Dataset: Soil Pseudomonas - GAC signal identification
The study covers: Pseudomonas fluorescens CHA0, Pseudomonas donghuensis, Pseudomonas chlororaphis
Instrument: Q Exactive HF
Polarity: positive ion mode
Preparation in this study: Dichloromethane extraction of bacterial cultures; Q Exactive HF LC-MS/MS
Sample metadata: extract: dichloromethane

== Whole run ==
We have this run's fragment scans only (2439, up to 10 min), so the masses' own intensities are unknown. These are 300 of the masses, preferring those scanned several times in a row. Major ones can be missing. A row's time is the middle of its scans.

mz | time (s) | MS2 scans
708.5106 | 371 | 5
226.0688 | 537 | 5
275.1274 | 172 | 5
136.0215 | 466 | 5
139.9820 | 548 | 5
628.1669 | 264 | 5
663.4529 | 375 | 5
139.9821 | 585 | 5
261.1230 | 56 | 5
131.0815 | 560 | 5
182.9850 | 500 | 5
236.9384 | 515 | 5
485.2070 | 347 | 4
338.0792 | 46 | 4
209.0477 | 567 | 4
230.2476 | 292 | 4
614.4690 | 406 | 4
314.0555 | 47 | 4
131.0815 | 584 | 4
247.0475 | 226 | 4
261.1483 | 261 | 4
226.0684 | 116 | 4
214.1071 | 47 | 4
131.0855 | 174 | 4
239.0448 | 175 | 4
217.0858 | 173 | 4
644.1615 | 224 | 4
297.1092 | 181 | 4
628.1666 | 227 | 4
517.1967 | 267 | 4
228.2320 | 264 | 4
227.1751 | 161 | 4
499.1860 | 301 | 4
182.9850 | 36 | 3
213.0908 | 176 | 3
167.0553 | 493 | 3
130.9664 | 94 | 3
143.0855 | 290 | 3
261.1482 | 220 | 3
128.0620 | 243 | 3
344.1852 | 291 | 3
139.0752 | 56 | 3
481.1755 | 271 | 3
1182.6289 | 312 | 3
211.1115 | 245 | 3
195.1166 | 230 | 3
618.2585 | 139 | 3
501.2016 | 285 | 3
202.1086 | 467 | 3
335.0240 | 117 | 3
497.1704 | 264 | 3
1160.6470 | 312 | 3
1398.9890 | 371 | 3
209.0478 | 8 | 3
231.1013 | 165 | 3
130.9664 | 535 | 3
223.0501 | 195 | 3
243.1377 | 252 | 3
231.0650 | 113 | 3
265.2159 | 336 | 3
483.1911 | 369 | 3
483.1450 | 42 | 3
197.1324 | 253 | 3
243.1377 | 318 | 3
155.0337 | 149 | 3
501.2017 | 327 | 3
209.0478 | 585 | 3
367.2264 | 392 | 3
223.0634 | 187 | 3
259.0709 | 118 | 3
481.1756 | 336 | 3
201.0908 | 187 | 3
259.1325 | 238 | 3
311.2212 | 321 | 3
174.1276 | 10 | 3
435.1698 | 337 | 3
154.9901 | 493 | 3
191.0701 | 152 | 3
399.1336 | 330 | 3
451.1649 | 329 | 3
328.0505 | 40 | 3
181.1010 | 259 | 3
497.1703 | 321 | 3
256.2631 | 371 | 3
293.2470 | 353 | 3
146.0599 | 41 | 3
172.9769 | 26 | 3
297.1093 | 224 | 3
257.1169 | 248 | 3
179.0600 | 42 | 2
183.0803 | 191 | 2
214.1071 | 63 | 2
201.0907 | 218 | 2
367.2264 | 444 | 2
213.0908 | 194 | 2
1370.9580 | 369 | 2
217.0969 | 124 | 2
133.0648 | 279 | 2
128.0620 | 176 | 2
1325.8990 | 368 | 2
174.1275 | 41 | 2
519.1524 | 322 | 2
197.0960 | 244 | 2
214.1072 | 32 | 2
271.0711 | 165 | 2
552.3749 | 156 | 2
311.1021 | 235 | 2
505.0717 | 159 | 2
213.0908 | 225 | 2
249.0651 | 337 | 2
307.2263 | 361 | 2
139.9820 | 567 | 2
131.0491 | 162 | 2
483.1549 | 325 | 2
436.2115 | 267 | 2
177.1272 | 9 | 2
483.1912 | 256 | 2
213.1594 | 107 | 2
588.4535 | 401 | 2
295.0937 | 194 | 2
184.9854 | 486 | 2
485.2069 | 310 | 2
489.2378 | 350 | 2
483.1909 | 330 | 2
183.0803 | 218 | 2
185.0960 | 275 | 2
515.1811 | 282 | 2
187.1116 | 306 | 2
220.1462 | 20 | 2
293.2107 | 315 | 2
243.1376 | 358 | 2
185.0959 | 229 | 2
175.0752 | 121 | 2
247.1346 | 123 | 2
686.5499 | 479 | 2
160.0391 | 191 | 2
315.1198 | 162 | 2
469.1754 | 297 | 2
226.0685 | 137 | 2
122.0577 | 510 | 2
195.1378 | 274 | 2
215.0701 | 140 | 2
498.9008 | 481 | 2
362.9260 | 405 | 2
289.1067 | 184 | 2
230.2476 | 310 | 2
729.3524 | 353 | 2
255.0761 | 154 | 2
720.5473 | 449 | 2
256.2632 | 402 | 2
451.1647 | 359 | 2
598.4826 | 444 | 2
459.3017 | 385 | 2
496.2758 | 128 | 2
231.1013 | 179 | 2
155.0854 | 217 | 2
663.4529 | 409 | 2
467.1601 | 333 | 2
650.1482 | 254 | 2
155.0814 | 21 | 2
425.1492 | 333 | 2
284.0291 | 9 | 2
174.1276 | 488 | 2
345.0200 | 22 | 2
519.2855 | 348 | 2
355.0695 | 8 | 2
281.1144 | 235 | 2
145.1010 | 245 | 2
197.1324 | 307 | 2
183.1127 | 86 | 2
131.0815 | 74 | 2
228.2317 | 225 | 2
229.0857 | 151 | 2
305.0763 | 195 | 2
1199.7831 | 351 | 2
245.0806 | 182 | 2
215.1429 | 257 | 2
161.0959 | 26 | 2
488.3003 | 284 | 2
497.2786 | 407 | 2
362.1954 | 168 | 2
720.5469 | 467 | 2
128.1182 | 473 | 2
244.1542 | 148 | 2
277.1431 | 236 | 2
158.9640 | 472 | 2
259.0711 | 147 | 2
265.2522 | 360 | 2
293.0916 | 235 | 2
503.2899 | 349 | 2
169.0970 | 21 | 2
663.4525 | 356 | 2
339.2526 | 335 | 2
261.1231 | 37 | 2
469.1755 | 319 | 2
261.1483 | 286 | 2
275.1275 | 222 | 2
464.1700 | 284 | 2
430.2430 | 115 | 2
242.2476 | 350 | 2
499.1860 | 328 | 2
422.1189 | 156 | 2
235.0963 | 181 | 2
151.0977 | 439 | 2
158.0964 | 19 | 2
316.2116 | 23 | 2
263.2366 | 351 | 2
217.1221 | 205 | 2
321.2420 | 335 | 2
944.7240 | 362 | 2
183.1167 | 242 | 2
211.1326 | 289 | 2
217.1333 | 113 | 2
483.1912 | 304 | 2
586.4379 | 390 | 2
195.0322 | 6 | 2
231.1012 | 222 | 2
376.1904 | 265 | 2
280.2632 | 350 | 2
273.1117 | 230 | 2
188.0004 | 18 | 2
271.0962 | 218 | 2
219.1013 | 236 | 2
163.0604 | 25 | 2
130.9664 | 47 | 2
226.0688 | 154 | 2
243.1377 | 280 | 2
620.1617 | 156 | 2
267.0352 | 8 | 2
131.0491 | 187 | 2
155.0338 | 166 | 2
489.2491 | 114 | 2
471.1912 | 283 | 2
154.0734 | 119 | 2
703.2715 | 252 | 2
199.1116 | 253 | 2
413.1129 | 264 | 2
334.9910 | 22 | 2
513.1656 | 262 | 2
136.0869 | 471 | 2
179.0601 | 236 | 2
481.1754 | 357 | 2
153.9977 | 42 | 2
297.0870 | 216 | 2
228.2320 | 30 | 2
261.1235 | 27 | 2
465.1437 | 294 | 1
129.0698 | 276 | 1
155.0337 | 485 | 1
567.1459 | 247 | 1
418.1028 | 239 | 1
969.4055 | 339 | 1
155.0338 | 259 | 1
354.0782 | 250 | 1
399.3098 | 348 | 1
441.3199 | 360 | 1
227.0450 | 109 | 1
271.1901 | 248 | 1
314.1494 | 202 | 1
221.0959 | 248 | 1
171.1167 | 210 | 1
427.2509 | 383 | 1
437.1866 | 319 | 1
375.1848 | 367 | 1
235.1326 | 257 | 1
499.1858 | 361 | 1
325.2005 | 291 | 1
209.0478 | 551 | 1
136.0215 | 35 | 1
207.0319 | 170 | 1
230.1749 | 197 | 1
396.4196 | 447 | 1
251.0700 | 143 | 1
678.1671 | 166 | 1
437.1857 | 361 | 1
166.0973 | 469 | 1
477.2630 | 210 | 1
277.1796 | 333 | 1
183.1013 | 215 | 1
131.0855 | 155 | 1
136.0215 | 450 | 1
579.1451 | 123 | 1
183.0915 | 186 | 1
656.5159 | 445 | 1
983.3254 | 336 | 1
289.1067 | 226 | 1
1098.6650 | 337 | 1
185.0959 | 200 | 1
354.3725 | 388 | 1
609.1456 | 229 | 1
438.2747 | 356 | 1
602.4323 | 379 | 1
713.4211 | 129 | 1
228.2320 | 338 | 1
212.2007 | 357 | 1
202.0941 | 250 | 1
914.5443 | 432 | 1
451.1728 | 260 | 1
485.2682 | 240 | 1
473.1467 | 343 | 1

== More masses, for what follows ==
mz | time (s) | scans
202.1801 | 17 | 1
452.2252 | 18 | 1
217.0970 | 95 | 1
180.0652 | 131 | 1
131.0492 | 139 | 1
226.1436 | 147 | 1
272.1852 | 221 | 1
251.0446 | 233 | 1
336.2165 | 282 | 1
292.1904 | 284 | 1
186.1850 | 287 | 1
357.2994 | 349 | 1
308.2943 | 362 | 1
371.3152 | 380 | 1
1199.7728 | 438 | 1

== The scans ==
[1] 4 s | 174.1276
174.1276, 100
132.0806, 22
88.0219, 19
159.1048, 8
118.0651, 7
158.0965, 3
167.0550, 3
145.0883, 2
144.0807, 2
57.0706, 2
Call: [M+H]+ of C12H15N, probably 2,2,4-Trimethyl-1,2-dihydroquinoline, CC1=CC(C)(C)Nc2ccccc21.
Assigned peaks:
174.1276 C12H16N+ precursor
159.1048 C11H13N+•
158.0965 C11H12N+
145.0883 C10H11N+•
144.0807 C10H10N+
132.0806 C9H10N+
118.0651 C8H8N+
57.0706 C4H9+
Ranked candidates for C12H15N [M+H]+:
2,2,4-Trimethyl-1,2-dihydroquinoline, CC1=CC(C)(C)Nc2ccccc21, p=0.83
other, p=0.17

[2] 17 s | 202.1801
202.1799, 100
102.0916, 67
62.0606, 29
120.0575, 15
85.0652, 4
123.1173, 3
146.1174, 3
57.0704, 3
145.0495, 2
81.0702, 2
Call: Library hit: 4-Hydroxy-1-(2-hydroxyethyl)-2,2,6,6-tetramethylpiperidine; C11H23NO2; [M+H]+; C(CO)N1C(C)(C)CC(O)CC1(C)C. Stereochemistry is not determined.
Assigned peaks:
202.1799 C11H24NO2+ precursor
146.1174 C7H16NO2+
123.1173 C9H15+
102.0916 C5H12NO+
85.0652 C5H9O+
81.0702 C6H9+
62.0606 C2H8NO+
57.0704 C4H9+

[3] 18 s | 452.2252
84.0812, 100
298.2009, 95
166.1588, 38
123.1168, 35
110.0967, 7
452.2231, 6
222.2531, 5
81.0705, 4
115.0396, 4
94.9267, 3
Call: [M+Na]+ of C21H35NO8; a weak lead is COC(=O)CCC(=O)OCCN1C(C)(C)CC(OC(=O)CCC(=O)OC)CC1(C)C or something close to it.
Assigned peaks:
452.2231 C21H35NNaO8+ precursor
298.2009 C16H28NO4+
166.1588 C11H20N+
123.1168 C9H15+
110.0967 C7H12N+
84.0812 C5H10N+
81.0705 C6H9+
Ranked candidates for C21H35NO8 [M+Na]+:
COC(=O)CCC(=O)OCCN1C(C)(C)CC(OC(=O)CCC(=O)OC)CC1(C)C, p=0.32
other, p=0.68

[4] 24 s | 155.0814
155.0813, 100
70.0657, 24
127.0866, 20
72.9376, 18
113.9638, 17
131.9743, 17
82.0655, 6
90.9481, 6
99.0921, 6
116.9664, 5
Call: [M+H]+ of C7H10N2O2; probably Cyclo-prolylglycine, O=C1NCC(=O)N2CCCC12 or a near isomer.

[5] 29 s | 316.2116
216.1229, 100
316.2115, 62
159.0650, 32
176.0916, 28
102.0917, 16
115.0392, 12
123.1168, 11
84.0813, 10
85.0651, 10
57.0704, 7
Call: Tentatively COC(=O)CCC(=O)OCCN1C(C)(C)CC(O)CC1(C)C (C16H29NO5, [M+H]+).
Assigned peaks:
316.2115 C16H30NO5+ precursor
216.1229 C10H18NO4+
176.0916 C7H14NO4+
159.0650 C7H11O4+
123.1168 C9H15+
115.0392 C5H7O3+
102.0917 C5H12NO+
85.0651 C5H9O+
84.0813 C5H10N+
57.0704 C4H9+
Ranked candidates for C16H29NO5 [M+H]+:
COC(=O)CCC(=O)OCCN1C(C)(C)CC(O)CC1(C)C, p=0.65
C=C(CC(=O)OC)OOCCN1C(C)(C)CC(O)CC1(C)C, p=0.06
COC(=O)CCC(=O)OCCN1C(C)(C)CCC(O)C1(C)C, p=0.03
other, p=0.26

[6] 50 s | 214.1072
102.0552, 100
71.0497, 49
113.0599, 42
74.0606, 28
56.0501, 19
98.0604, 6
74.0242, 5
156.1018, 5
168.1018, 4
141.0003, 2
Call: Level 2: 3-oxo-C6-homoserine lactone | C10H15NO4 | [M+H]+ | CCCC(=O)CC(=O)NC1CCOC1=O. Class: Organic acids and derivatives / Carboxylic acids and derivatives.
Assigned peaks:
168.1018 C9H14NO2+
156.1018 C8H14NO2+
113.0599 C6H9O2+
102.0552 C4H8NO2+
98.0604 C5H8NO+
74.0606 C3H8NO+
74.0242 C2H4NO2+
71.0497 C4H7O+
56.0501 C3H6N+

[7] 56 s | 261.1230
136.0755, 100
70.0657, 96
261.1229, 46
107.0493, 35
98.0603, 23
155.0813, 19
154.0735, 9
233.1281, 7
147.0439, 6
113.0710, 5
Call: [M+H]+ of cyclo(tyrosyl-prolyl) (C14H16N2O3); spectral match. O=C1C(Cc2ccc(O)cc2)N=C(O)C2CCCN12 A positional isomer or stereoisomer could give the same spectrum. Belongs to Organic acids and derivatives > Carboxylic acids and derivatives.
Assigned peaks:
261.1229 C14H17N2O3+ precursor
233.1281 C13H17N2O2+
155.0813 C7H11N2O2+
147.0439 C9H7O2+
136.0755 C8H10NO+ tyrosine immonium
113.0710 C5H9N2O+
107.0493 C7H7O+ hydroxybenzyl
98.0603 C5H8NO+
70.0657 C4H8N+ pyrrolinium (proline/pyrrolidine immonium)

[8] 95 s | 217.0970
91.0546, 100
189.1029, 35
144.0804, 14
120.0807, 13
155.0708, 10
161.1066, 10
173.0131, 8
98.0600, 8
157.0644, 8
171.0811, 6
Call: Tentatively Cyclo-(dehydroAla-Phe), C=C1NC(=O)C(Cc2ccccc2)NC1=O (C12H12N2O2, [M+H]+).
Assigned peaks:
189.1029 C11H13N2O+
161.1066 C10H13N2+
157.0644 C11H9O+
144.0804 C10H10N+
120.0807 C8H10N+
98.0600 C5H8NO+
91.0546 C7H7+
Ranked candidates for C12H12N2O2 [M+H]+:
Cyclo-(dehydroAla-Phe), C=C1NC(=O)C(Cc2ccccc2)NC1=O, p=0.60
other, p=0.40

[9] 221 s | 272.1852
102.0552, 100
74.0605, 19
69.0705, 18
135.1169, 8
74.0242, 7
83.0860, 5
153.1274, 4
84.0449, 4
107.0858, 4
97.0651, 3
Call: [M+H]+ of 3-hydroxy-C10-homoserine lactone (C14H25NO4); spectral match. CCCCCCCC(O)CC(=O)NC1CCOC1=O. Belongs to Organic acids and derivatives / Carboxylic acids and derivatives.
Assigned peaks:
153.1274 C10H17O+
135.1169 C10H15+
107.0858 C8H11+
102.0552 C4H8NO2+
97.0651 C6H9O+
84.0449 C4H6NO+
83.0860 C6H11+
74.0605 C3H8NO+
74.0242 C2H4NO2+
69.0705 C5H9+

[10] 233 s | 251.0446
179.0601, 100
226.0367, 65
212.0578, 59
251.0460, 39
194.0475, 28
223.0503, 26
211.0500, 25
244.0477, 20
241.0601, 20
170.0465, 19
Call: Tentatively Phenazine-1,6-dicarboxylic acid, O=C(O)c1cccc2nc3c(C(=O)O)cccc3nc12 (C14H8N2O4, [M+H-H2O]+). Class: Diazanaphthalenes.
Assigned peaks:
251.0460 C14H7N2O3+ precursor
223.0503 C13H7N2O2+
179.0601 C12H7N2+
Ranked candidates for C14H8N2O4 [M+H-H2O]+:
Phenazine-1,6-dicarboxylic acid, O=C(O)c1cccc2nc3c(C(=O)O)cccc3nc12, p=0.52
other, p=0.48

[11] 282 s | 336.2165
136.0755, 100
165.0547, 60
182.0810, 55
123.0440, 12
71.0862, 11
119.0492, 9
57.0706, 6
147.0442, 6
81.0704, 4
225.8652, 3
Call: C19H29NO4, seen as [M+H]+. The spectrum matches C10:0 N-Acyl Tyrosine, CCCCCCCCCC(=O)NC(Cc1ccc(O)cc1)C(=O)O (MSI level 2). Stereochemistry is not determined. Class: Organic acids and derivatives / Carboxylic acids and derivatives.
Assigned peaks:
182.0810 C9H12NO3+
165.0547 C9H9O3+
147.0442 C9H7O2+
136.0755 C8H10NO+ tyrosine immonium
123.0440 C7H7O2+
119.0492 C8H7O+
81.0704 C6H9+
71.0862 C5H11+
57.0706 C4H9+

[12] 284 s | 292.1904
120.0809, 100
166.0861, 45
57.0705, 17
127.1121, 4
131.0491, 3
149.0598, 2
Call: Level 2: Phe-C8:0 | C17H25NO3 | [M+H]+ | CCCCCCCC(=O)NC(Cc1ccccc1)C(=O)O Isomers are not excluded.
Assigned peaks:
166.0861 C9H12NO2+
149.0598 C9H9O2+
131.0491 C9H7O+
127.1121 C8H15O+
120.0809 C8H10N+ phenylalanine immonium
57.0705 C4H9+

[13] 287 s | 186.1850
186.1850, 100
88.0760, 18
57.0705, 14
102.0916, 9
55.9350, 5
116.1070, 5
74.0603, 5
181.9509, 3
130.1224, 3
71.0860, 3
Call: [M+H]+ of C11H23NO; probably undecanamide, CCCCCCCCCCC(N)=O or a near isomer. Class: Fatty Acyls.
Assigned peaks:
186.1850 C11H24NO+ precursor
130.1224 C7H16NO+
116.1070 C6H14NO+
102.0916 C5H12NO+
88.0760 C4H10NO+
74.0603 C3H8NO+
71.0860 C5H11+
57.0705 C4H9+

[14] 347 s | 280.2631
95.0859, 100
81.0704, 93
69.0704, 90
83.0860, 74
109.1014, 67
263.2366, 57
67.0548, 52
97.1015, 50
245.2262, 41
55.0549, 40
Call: A weak lead: FA 18:2 amide, C18H33NO, [M+H]+.
Assigned peaks:
263.2366 C18H31O+
245.2262 C18H29+
109.1014 C8H13+
97.1015 C7H13+
95.0859 C7H11+
83.0860 C6H11+
81.0704 C6H9+
69.0704 C5H9+
67.0548 C5H7+
55.0549 C4H7+

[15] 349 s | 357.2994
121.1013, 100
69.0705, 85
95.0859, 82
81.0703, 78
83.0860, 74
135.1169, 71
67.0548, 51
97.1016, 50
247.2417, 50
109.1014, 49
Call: A weak lead: MG 18:1, C21H40O4, [M+H]+.
Assigned peaks:
247.2417 C18H31+
135.1169 C10H15+
121.1013 C9H13+
109.1014 C8H13+
97.1016 C7H13+
95.0859 C7H11+
83.0860 C6H11+
81.0703 C6H9+
69.0705 C5H9+
67.0548 C5H7+

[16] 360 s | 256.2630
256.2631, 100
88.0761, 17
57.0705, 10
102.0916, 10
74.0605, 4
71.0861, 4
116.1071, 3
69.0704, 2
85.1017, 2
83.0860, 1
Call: [M+H]+ of C16H33NO; probably Palmitamide, CCCCCCCCCCCCCCCC(N)=O or a near isomer. Class: Fatty Acyls.
Assigned peaks:
256.2631 C16H34NO+ precursor
116.1071 C6H14NO+
102.0916 C5H12NO+
88.0761 C4H10NO+
85.1017 C6H13+
83.0860 C6H11+
74.0605 C3H8NO+
71.0861 C5H11+
69.0704 C5H9+
57.0705 C4H9+
Ranked candidates for C16H33NO [M+H]+:
Palmitamide, CCCCCCCCCCCCCCCC(N)=O, p=0.36
other, p=0.64

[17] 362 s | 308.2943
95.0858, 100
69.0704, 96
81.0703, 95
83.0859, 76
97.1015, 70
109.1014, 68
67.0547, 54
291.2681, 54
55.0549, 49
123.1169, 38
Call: A weak lead: FA 20:2 amide, C20H37NO, [M+H]+.
Assigned peaks:
291.2681 C20H35O+
123.1169 C9H15+
109.1014 C8H13+
97.1015 C7H13+
95.0858 C7H11+
83.0859 C6H11+
81.0703 C6H9+
69.0704 C5H9+
67.0547 C5H7+
55.0549 C4H7+

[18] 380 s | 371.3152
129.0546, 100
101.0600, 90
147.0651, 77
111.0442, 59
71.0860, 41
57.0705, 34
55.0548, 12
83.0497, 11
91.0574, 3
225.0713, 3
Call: [M+H]+, C22H42O4, CCCCC(CC)COC(=O)CCCCC(=O)OCC(CC)CCCC, Di(2-ethylhexyl) adipate [level 2] Isomers are not excluded. Compound class: Lipids and lipid-like molecules / Fatty Acyls.
Assigned peaks:
147.0651 C6H11O4+
129.0546 C6H9O3+
111.0442 C6H7O2+
101.0600 C5H9O2+
83.0497 C5H7O+
71.0860 C5H11+
57.0705 C4H9+
55.0548 C4H7+

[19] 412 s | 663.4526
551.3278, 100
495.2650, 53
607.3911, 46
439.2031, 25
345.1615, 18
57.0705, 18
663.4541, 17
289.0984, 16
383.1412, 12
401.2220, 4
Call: C42H63O4P, [M+H]+: Tris(2,4-di-tert-butylphenyl)phosphate or an isomer (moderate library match). c1cc(C(C)(C)C)cc(C(C)(C)C)c1OP(=O)(Oc1ccc(C(C)(C)C)cc1C(C)(C)C)Oc1ccc(C(C)(C)C)cc1C(C)(C)C. Compound class: Organic phosphoric acids and derivatives.
Assigned peaks:
663.4541 C42H64O4P+ precursor
607.3911 C38H56O4P+
551.3278 C34H48O4P+
495.2650 C30H40O4P+
439.2031 C26H32O4P+
383.1412 C22H24O4P+

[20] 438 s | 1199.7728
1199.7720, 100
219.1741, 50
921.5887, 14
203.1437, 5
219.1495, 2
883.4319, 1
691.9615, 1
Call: [M+Na]+ of C73H108O12: Antioxidant 1010, CC(C)(C)c1cc(CCC(=O)OCC(COC(=O)CCc2cc(C(C)(C)C)c(O)c(C(C)(C)C)c2)(COC(=O)CCc2cc(C(C)(C)C)c(O)c(C(C)(C)C)c2)COC(=O)CCc2cc(C(C)(C)C)c(O)c(C(C)(C)C)c2)cc(C(C)(C)C)c1O.
Assigned peaks:
1199.7720 C73H108NaO12+ precursor
219.1741 C15H23O+
203.1437 C14H19O+
Ranked candidates for C73H108O12 [M+Na]+:
Antioxidant 1010, CC(C)(C)c1cc(CCC(=O)OCC(COC(=O)CCc2cc(C(C)(C)C)c(O)c(C(C)(C)C)c2)(COC(=O)CCc2cc(C(C)(C)C)c(O)c(C(C)(C)C)c2)COC(=O)CCc2cc(C(C)(C)C)c(O)c(C(C)(C)C)c2)cc(C(C)(C)C)c1O, p=0.93
other, p=0.07

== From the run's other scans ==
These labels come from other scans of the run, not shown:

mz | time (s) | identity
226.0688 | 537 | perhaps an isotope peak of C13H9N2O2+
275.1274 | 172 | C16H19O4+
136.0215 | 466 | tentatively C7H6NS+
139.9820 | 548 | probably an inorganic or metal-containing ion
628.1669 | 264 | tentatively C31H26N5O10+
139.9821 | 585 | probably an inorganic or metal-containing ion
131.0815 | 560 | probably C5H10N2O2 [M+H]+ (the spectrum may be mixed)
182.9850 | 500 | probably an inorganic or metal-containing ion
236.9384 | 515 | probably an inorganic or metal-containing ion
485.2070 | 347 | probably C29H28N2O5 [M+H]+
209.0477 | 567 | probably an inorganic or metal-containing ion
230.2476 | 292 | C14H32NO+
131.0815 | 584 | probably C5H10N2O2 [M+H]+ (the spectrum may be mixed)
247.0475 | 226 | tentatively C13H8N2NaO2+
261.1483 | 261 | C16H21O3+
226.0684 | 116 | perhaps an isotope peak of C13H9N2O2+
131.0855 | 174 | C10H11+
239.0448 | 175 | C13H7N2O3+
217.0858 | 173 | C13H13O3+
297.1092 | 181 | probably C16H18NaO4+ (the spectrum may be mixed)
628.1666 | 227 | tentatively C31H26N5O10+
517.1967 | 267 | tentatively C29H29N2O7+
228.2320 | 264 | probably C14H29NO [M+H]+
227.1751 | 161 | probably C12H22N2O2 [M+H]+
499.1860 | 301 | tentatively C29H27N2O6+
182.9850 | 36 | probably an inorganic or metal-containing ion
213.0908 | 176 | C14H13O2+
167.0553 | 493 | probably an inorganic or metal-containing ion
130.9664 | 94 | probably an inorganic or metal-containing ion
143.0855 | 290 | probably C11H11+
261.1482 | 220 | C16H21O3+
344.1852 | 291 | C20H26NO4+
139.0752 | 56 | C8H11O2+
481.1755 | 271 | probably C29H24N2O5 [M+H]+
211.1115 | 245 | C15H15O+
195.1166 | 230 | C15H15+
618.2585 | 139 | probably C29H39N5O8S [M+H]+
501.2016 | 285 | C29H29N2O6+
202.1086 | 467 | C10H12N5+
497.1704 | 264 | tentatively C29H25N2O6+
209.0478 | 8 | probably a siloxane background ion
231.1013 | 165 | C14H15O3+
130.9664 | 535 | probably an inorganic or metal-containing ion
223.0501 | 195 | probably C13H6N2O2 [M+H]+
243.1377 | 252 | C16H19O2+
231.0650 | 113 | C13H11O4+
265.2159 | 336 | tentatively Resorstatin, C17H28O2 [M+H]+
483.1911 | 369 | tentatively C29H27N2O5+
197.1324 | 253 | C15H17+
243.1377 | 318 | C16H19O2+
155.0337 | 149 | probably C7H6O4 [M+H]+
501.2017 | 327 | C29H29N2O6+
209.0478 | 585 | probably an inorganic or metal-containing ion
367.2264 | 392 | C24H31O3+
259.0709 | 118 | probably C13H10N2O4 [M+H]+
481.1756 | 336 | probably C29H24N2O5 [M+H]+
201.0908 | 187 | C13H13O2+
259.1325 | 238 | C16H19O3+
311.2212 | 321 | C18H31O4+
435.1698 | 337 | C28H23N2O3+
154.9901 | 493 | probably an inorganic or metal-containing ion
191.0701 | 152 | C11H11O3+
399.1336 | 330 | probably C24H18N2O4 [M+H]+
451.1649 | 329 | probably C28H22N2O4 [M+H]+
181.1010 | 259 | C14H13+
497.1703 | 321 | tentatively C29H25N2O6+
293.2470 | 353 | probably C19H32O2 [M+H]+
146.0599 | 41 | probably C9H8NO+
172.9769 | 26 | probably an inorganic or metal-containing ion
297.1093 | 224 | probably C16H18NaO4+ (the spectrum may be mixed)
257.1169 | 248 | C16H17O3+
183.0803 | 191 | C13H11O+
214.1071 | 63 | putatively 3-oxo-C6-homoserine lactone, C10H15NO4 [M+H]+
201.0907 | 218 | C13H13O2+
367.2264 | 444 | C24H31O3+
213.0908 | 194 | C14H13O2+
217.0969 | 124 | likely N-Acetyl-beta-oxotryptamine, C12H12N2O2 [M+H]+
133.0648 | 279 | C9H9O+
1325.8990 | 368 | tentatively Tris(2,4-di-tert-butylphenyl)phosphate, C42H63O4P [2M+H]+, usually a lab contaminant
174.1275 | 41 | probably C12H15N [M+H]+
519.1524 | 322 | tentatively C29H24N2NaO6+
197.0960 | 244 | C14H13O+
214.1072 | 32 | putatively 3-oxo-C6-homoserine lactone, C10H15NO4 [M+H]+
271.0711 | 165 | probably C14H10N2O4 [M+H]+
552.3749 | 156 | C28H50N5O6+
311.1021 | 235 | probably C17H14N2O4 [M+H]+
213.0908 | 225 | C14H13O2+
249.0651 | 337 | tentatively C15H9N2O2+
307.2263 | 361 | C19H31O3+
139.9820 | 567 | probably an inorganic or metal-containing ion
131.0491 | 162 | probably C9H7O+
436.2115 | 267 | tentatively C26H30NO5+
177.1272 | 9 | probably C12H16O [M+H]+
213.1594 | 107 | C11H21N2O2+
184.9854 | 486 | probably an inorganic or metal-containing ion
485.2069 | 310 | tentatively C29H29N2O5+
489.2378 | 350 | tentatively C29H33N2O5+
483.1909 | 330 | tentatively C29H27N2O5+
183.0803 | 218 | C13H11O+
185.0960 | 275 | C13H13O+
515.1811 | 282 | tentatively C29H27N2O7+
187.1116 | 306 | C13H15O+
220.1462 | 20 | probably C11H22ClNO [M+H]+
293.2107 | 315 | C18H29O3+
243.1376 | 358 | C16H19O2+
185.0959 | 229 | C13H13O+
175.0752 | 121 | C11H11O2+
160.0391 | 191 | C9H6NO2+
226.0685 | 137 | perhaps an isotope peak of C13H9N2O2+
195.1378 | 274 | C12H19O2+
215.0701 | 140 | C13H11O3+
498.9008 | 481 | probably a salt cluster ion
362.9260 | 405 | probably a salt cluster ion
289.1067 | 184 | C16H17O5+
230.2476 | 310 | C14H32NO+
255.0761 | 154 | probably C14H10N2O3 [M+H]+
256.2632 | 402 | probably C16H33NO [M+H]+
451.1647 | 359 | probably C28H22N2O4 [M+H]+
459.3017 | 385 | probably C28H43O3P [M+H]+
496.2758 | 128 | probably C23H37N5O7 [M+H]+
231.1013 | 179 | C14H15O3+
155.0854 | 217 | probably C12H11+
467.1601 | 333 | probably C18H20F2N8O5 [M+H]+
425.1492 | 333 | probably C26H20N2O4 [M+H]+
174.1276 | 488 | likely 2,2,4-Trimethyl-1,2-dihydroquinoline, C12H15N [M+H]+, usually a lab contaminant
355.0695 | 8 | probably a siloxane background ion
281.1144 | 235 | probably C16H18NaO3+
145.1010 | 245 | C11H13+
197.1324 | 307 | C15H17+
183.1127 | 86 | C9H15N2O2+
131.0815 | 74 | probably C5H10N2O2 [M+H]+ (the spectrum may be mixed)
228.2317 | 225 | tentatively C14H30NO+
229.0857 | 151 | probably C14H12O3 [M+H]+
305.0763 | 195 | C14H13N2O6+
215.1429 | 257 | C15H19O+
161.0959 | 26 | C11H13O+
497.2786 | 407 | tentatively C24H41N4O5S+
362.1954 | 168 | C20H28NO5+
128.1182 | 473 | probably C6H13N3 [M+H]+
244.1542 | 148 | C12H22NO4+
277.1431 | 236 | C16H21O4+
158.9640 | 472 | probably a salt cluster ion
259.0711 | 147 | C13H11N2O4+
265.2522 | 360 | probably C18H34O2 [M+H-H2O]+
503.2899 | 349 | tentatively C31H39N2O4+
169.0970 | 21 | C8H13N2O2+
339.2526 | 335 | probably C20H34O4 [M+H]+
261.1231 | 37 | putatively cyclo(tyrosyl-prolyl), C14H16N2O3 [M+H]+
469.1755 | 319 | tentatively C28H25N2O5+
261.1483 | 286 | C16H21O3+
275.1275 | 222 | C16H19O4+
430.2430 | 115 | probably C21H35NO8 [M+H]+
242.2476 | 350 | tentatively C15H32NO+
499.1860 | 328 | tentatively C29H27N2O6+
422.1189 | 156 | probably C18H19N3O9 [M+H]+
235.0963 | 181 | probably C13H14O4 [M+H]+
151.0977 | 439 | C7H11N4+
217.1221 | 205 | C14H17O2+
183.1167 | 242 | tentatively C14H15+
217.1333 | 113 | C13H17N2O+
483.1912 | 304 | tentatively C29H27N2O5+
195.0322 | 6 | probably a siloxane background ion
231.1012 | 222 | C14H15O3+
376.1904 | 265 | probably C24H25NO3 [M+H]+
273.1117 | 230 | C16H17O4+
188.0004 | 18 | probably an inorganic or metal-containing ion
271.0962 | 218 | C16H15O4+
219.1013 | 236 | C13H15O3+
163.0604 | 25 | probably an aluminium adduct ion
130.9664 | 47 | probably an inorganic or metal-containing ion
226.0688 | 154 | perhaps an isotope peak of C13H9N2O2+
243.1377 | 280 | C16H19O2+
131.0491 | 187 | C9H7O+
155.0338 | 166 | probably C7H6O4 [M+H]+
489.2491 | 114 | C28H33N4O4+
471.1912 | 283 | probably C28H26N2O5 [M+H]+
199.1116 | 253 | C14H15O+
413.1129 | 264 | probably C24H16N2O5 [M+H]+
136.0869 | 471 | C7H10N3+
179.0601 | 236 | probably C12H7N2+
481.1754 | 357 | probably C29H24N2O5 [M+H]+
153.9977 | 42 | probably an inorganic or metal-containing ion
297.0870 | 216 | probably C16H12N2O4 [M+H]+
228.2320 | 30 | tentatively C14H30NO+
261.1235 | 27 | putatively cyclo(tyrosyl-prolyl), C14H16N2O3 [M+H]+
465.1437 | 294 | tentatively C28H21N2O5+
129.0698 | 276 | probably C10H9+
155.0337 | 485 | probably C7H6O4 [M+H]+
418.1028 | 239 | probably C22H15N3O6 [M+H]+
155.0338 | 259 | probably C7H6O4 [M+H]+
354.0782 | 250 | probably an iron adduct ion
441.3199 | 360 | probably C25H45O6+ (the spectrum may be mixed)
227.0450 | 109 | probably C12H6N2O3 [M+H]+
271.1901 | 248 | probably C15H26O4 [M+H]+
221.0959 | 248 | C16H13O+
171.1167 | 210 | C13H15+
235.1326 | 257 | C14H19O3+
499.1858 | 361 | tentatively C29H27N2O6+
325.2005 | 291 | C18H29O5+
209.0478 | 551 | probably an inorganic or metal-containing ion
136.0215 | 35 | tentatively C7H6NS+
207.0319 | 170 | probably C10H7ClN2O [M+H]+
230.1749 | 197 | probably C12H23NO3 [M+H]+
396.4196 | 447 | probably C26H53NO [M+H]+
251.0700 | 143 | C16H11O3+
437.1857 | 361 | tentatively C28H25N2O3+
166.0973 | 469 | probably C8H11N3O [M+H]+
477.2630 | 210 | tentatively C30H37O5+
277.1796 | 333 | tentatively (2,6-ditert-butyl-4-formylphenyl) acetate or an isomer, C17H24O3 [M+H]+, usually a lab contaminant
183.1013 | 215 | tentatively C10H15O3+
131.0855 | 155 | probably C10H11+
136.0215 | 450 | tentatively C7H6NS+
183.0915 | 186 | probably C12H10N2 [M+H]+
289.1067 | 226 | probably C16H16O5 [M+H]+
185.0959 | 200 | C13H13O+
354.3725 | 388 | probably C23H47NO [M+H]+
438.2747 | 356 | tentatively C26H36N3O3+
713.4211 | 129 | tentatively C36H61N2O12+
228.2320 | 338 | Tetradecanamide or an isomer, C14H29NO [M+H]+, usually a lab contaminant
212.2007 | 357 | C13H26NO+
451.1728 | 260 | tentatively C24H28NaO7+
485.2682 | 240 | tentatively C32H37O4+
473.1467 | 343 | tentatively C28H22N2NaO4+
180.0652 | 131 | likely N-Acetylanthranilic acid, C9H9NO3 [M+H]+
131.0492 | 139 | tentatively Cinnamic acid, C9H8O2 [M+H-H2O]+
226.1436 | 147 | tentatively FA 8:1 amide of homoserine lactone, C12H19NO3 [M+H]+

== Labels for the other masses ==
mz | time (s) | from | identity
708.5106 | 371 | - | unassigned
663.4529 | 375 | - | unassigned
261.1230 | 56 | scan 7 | putatively cyclo(tyrosyl-prolyl), C14H16N2O3 [M+H]+
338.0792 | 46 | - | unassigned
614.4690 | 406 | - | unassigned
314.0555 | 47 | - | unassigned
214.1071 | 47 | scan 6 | putatively 3-oxo-C6-homoserine lactone, C10H15NO4 [M+H]+
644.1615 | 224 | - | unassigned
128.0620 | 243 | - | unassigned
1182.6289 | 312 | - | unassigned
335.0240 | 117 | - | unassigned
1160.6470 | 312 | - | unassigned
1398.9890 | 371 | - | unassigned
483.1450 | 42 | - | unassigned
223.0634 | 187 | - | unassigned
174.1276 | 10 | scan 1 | likely 2,2,4-Trimethyl-1,2-dihydroquinoline, C12H15N [M+H]+, usually a lab contaminant
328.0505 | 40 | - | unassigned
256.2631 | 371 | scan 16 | likely Palmitamide or an isomer, C16H33NO [M+H]+, usually a lab contaminant
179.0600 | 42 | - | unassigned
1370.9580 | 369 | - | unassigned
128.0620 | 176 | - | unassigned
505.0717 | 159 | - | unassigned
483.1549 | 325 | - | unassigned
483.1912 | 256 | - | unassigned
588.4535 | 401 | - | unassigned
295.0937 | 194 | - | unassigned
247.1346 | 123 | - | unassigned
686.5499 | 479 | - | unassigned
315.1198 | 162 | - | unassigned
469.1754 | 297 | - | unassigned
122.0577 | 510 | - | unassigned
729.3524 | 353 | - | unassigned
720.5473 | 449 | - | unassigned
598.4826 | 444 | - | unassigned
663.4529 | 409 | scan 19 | tentatively Tris(2,4-di-tert-butylphenyl)phosphate or an isomer, C42H63O4P [M+H]+, usually a lab contaminant
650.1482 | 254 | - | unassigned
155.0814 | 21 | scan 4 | likely Cyclo-prolylglycine or an isomer, C7H10N2O2 [M+H]+
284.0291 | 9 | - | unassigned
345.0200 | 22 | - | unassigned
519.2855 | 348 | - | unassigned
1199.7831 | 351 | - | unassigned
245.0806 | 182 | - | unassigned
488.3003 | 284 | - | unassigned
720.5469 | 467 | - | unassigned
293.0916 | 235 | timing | probably [M+H-H2O]+ of the molecule that gives 311.1021 (C17H14N2O4)
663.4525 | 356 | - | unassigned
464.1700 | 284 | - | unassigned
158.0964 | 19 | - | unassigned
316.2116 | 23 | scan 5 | tentatively COC(=O)CCC(=O)OCCN1C(C)(C)CC(O)CC1(C)C, C16H29NO5 [M+H]+, usually a lab contaminant
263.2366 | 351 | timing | probably [M+H-NH3]+ of the molecule that gives 280.2632 (tentatively FA 18:2 amide)
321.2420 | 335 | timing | probably [M+H-H2O]+ of the molecule that gives 339.2526 (C20H34O4)
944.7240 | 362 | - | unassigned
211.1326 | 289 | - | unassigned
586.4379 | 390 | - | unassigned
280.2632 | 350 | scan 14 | tentatively FA 18:2 amide, C18H33NO [M+H]+
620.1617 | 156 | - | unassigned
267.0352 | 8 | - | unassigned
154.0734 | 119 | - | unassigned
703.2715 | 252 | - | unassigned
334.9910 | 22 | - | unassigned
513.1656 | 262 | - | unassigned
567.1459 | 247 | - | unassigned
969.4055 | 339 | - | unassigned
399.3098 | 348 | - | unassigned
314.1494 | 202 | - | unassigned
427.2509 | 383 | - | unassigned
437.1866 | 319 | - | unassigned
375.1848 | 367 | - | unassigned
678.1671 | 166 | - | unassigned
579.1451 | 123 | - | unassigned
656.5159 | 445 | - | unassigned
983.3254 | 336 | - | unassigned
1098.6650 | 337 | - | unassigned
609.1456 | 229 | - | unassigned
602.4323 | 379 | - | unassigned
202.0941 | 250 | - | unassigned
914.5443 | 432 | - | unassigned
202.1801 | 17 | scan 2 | putatively 4-Hydroxy-1-(2-hydroxyethyl)-2,2,6,6-tetramethylpiperidine, C11H23NO2 [M+H]+, usually a lab contaminant
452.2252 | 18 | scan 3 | tentatively COC(=O)CCC(=O)OCCN1C(C)(C)CC(OC(=O)CCC(=O)OC)CC1(C)C or an isomer, C21H35NO8 [M+Na]+, usually a lab contaminant
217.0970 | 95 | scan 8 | tentatively Cyclo-(dehydroAla-Phe), C12H12N2O2 [M+H]+
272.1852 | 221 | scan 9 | putatively 3-hydroxy-C10-homoserine lactone, C14H25NO4 [M+H]+
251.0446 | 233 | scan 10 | tentatively Phenazine-1,6-dicarboxylic acid, C14H8N2O4 [M+H-H2O]+
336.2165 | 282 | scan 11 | putatively C10:0 N-Acyl Tyrosine, C19H29NO4 [M+H]+
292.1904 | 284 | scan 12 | putatively Phe-C8:0, C17H25NO3 [M+H]+
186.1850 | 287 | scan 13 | likely undecanamide or an isomer, C11H23NO [M+H]+
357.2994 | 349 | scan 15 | tentatively MG 18:1, C21H40O4 [M+H]+
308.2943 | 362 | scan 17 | tentatively FA 20:2 amide, C20H37NO [M+H]+
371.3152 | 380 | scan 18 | putatively Di(2-ethylhexyl) adipate, C22H42O4 [M+H]+, usually a lab contaminant
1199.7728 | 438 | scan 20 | Antioxidant 1010, C73H108O12 [M+Na]+, usually a lab contaminant

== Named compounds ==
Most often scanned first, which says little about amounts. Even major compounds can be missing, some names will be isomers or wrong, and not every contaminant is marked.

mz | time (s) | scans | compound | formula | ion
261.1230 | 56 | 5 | putatively cyclo(tyrosyl-prolyl) | C14H16N2O3 | [M+H]+
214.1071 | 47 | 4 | putatively 3-oxo-C6-homoserine lactone | C10H15NO4 | [M+H]+
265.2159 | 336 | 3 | tentatively Resorstatin | C17H28O2 | [M+H]+
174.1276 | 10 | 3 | likely 2,2,4-Trimethyl-1,2-dihydroquinoline, usually a lab contaminant | C12H15N | [M+H]+
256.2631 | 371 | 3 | likely Palmitamide or an isomer, usually a lab contaminant | C16H33NO | [M+H]+
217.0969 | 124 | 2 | likely N-Acetyl-beta-oxotryptamine | C12H12N2O2 | [M+H]+
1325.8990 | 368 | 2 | tentatively Tris(2,4-di-tert-butylphenyl)phosphate, usually a lab contaminant | C42H63O4P | [2M+H]+
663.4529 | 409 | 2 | tentatively Tris(2,4-di-tert-butylphenyl)phosphate or an isomer, usually a lab contaminant | C42H63O4P | [M+H]+
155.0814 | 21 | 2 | likely Cyclo-prolylglycine or an isomer | C7H10N2O2 | [M+H]+
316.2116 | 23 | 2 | tentatively COC(=O)CCC(=O)OCCN1C(C)(C)CC(O)CC1(C)C, usually a lab contaminant | C16H29NO5 | [M+H]+
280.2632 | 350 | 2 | tentatively FA 18:2 amide | C18H33NO | [M+H]+
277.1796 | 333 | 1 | tentatively (2,6-ditert-butyl-4-formylphenyl) acetate or an isomer, usually a lab contaminant | C17H24O3 | [M+H]+
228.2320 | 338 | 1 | Tetradecanamide or an isomer, usually a lab contaminant | C14H29NO | [M+H]+
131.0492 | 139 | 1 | tentatively Cinnamic acid | C9H8O2 | [M+H-H2O]+
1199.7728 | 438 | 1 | Antioxidant 1010, usually a lab contaminant | C73H108O12 | [M+Na]+
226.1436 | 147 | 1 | tentatively FA 8:1 amide of homoserine lactone | C12H19NO3 | [M+H]+
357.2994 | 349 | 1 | tentatively MG 18:1 | C21H40O4 | [M+H]+
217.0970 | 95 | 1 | tentatively Cyclo-(dehydroAla-Phe) | C12H12N2O2 | [M+H]+
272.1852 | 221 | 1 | putatively 3-hydroxy-C10-homoserine lactone | C14H25NO4 | [M+H]+
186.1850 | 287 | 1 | likely undecanamide or an isomer | C11H23NO | [M+H]+
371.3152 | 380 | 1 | putatively Di(2-ethylhexyl) adipate, usually a lab contaminant | C22H42O4 | [M+H]+
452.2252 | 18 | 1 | tentatively COC(=O)CCC(=O)OCCN1C(C)(C)CC(OC(=O)CCC(=O)OC)CC1(C)C or an isomer, usually a lab contaminant | C21H35NO8 | [M+Na]+
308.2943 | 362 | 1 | tentatively FA 20:2 amide | C20H37NO | [M+H]+
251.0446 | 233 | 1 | tentatively Phenazine-1,6-dicarboxylic acid | C14H8N2O4 | [M+H-H2O]+
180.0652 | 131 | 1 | likely N-Acetylanthranilic acid | C9H9NO3 | [M+H]+
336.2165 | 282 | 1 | putatively C10:0 N-Acyl Tyrosine | C19H29NO4 | [M+H]+
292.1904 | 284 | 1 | putatively Phe-C8:0 | C17H25NO3 | [M+H]+
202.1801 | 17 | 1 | putatively 4-Hydroxy-1-(2-hydroxyethyl)-2,2,6,6-tetramethylpiperidine, usually a lab contaminant | C11H23NO2 | [M+H]+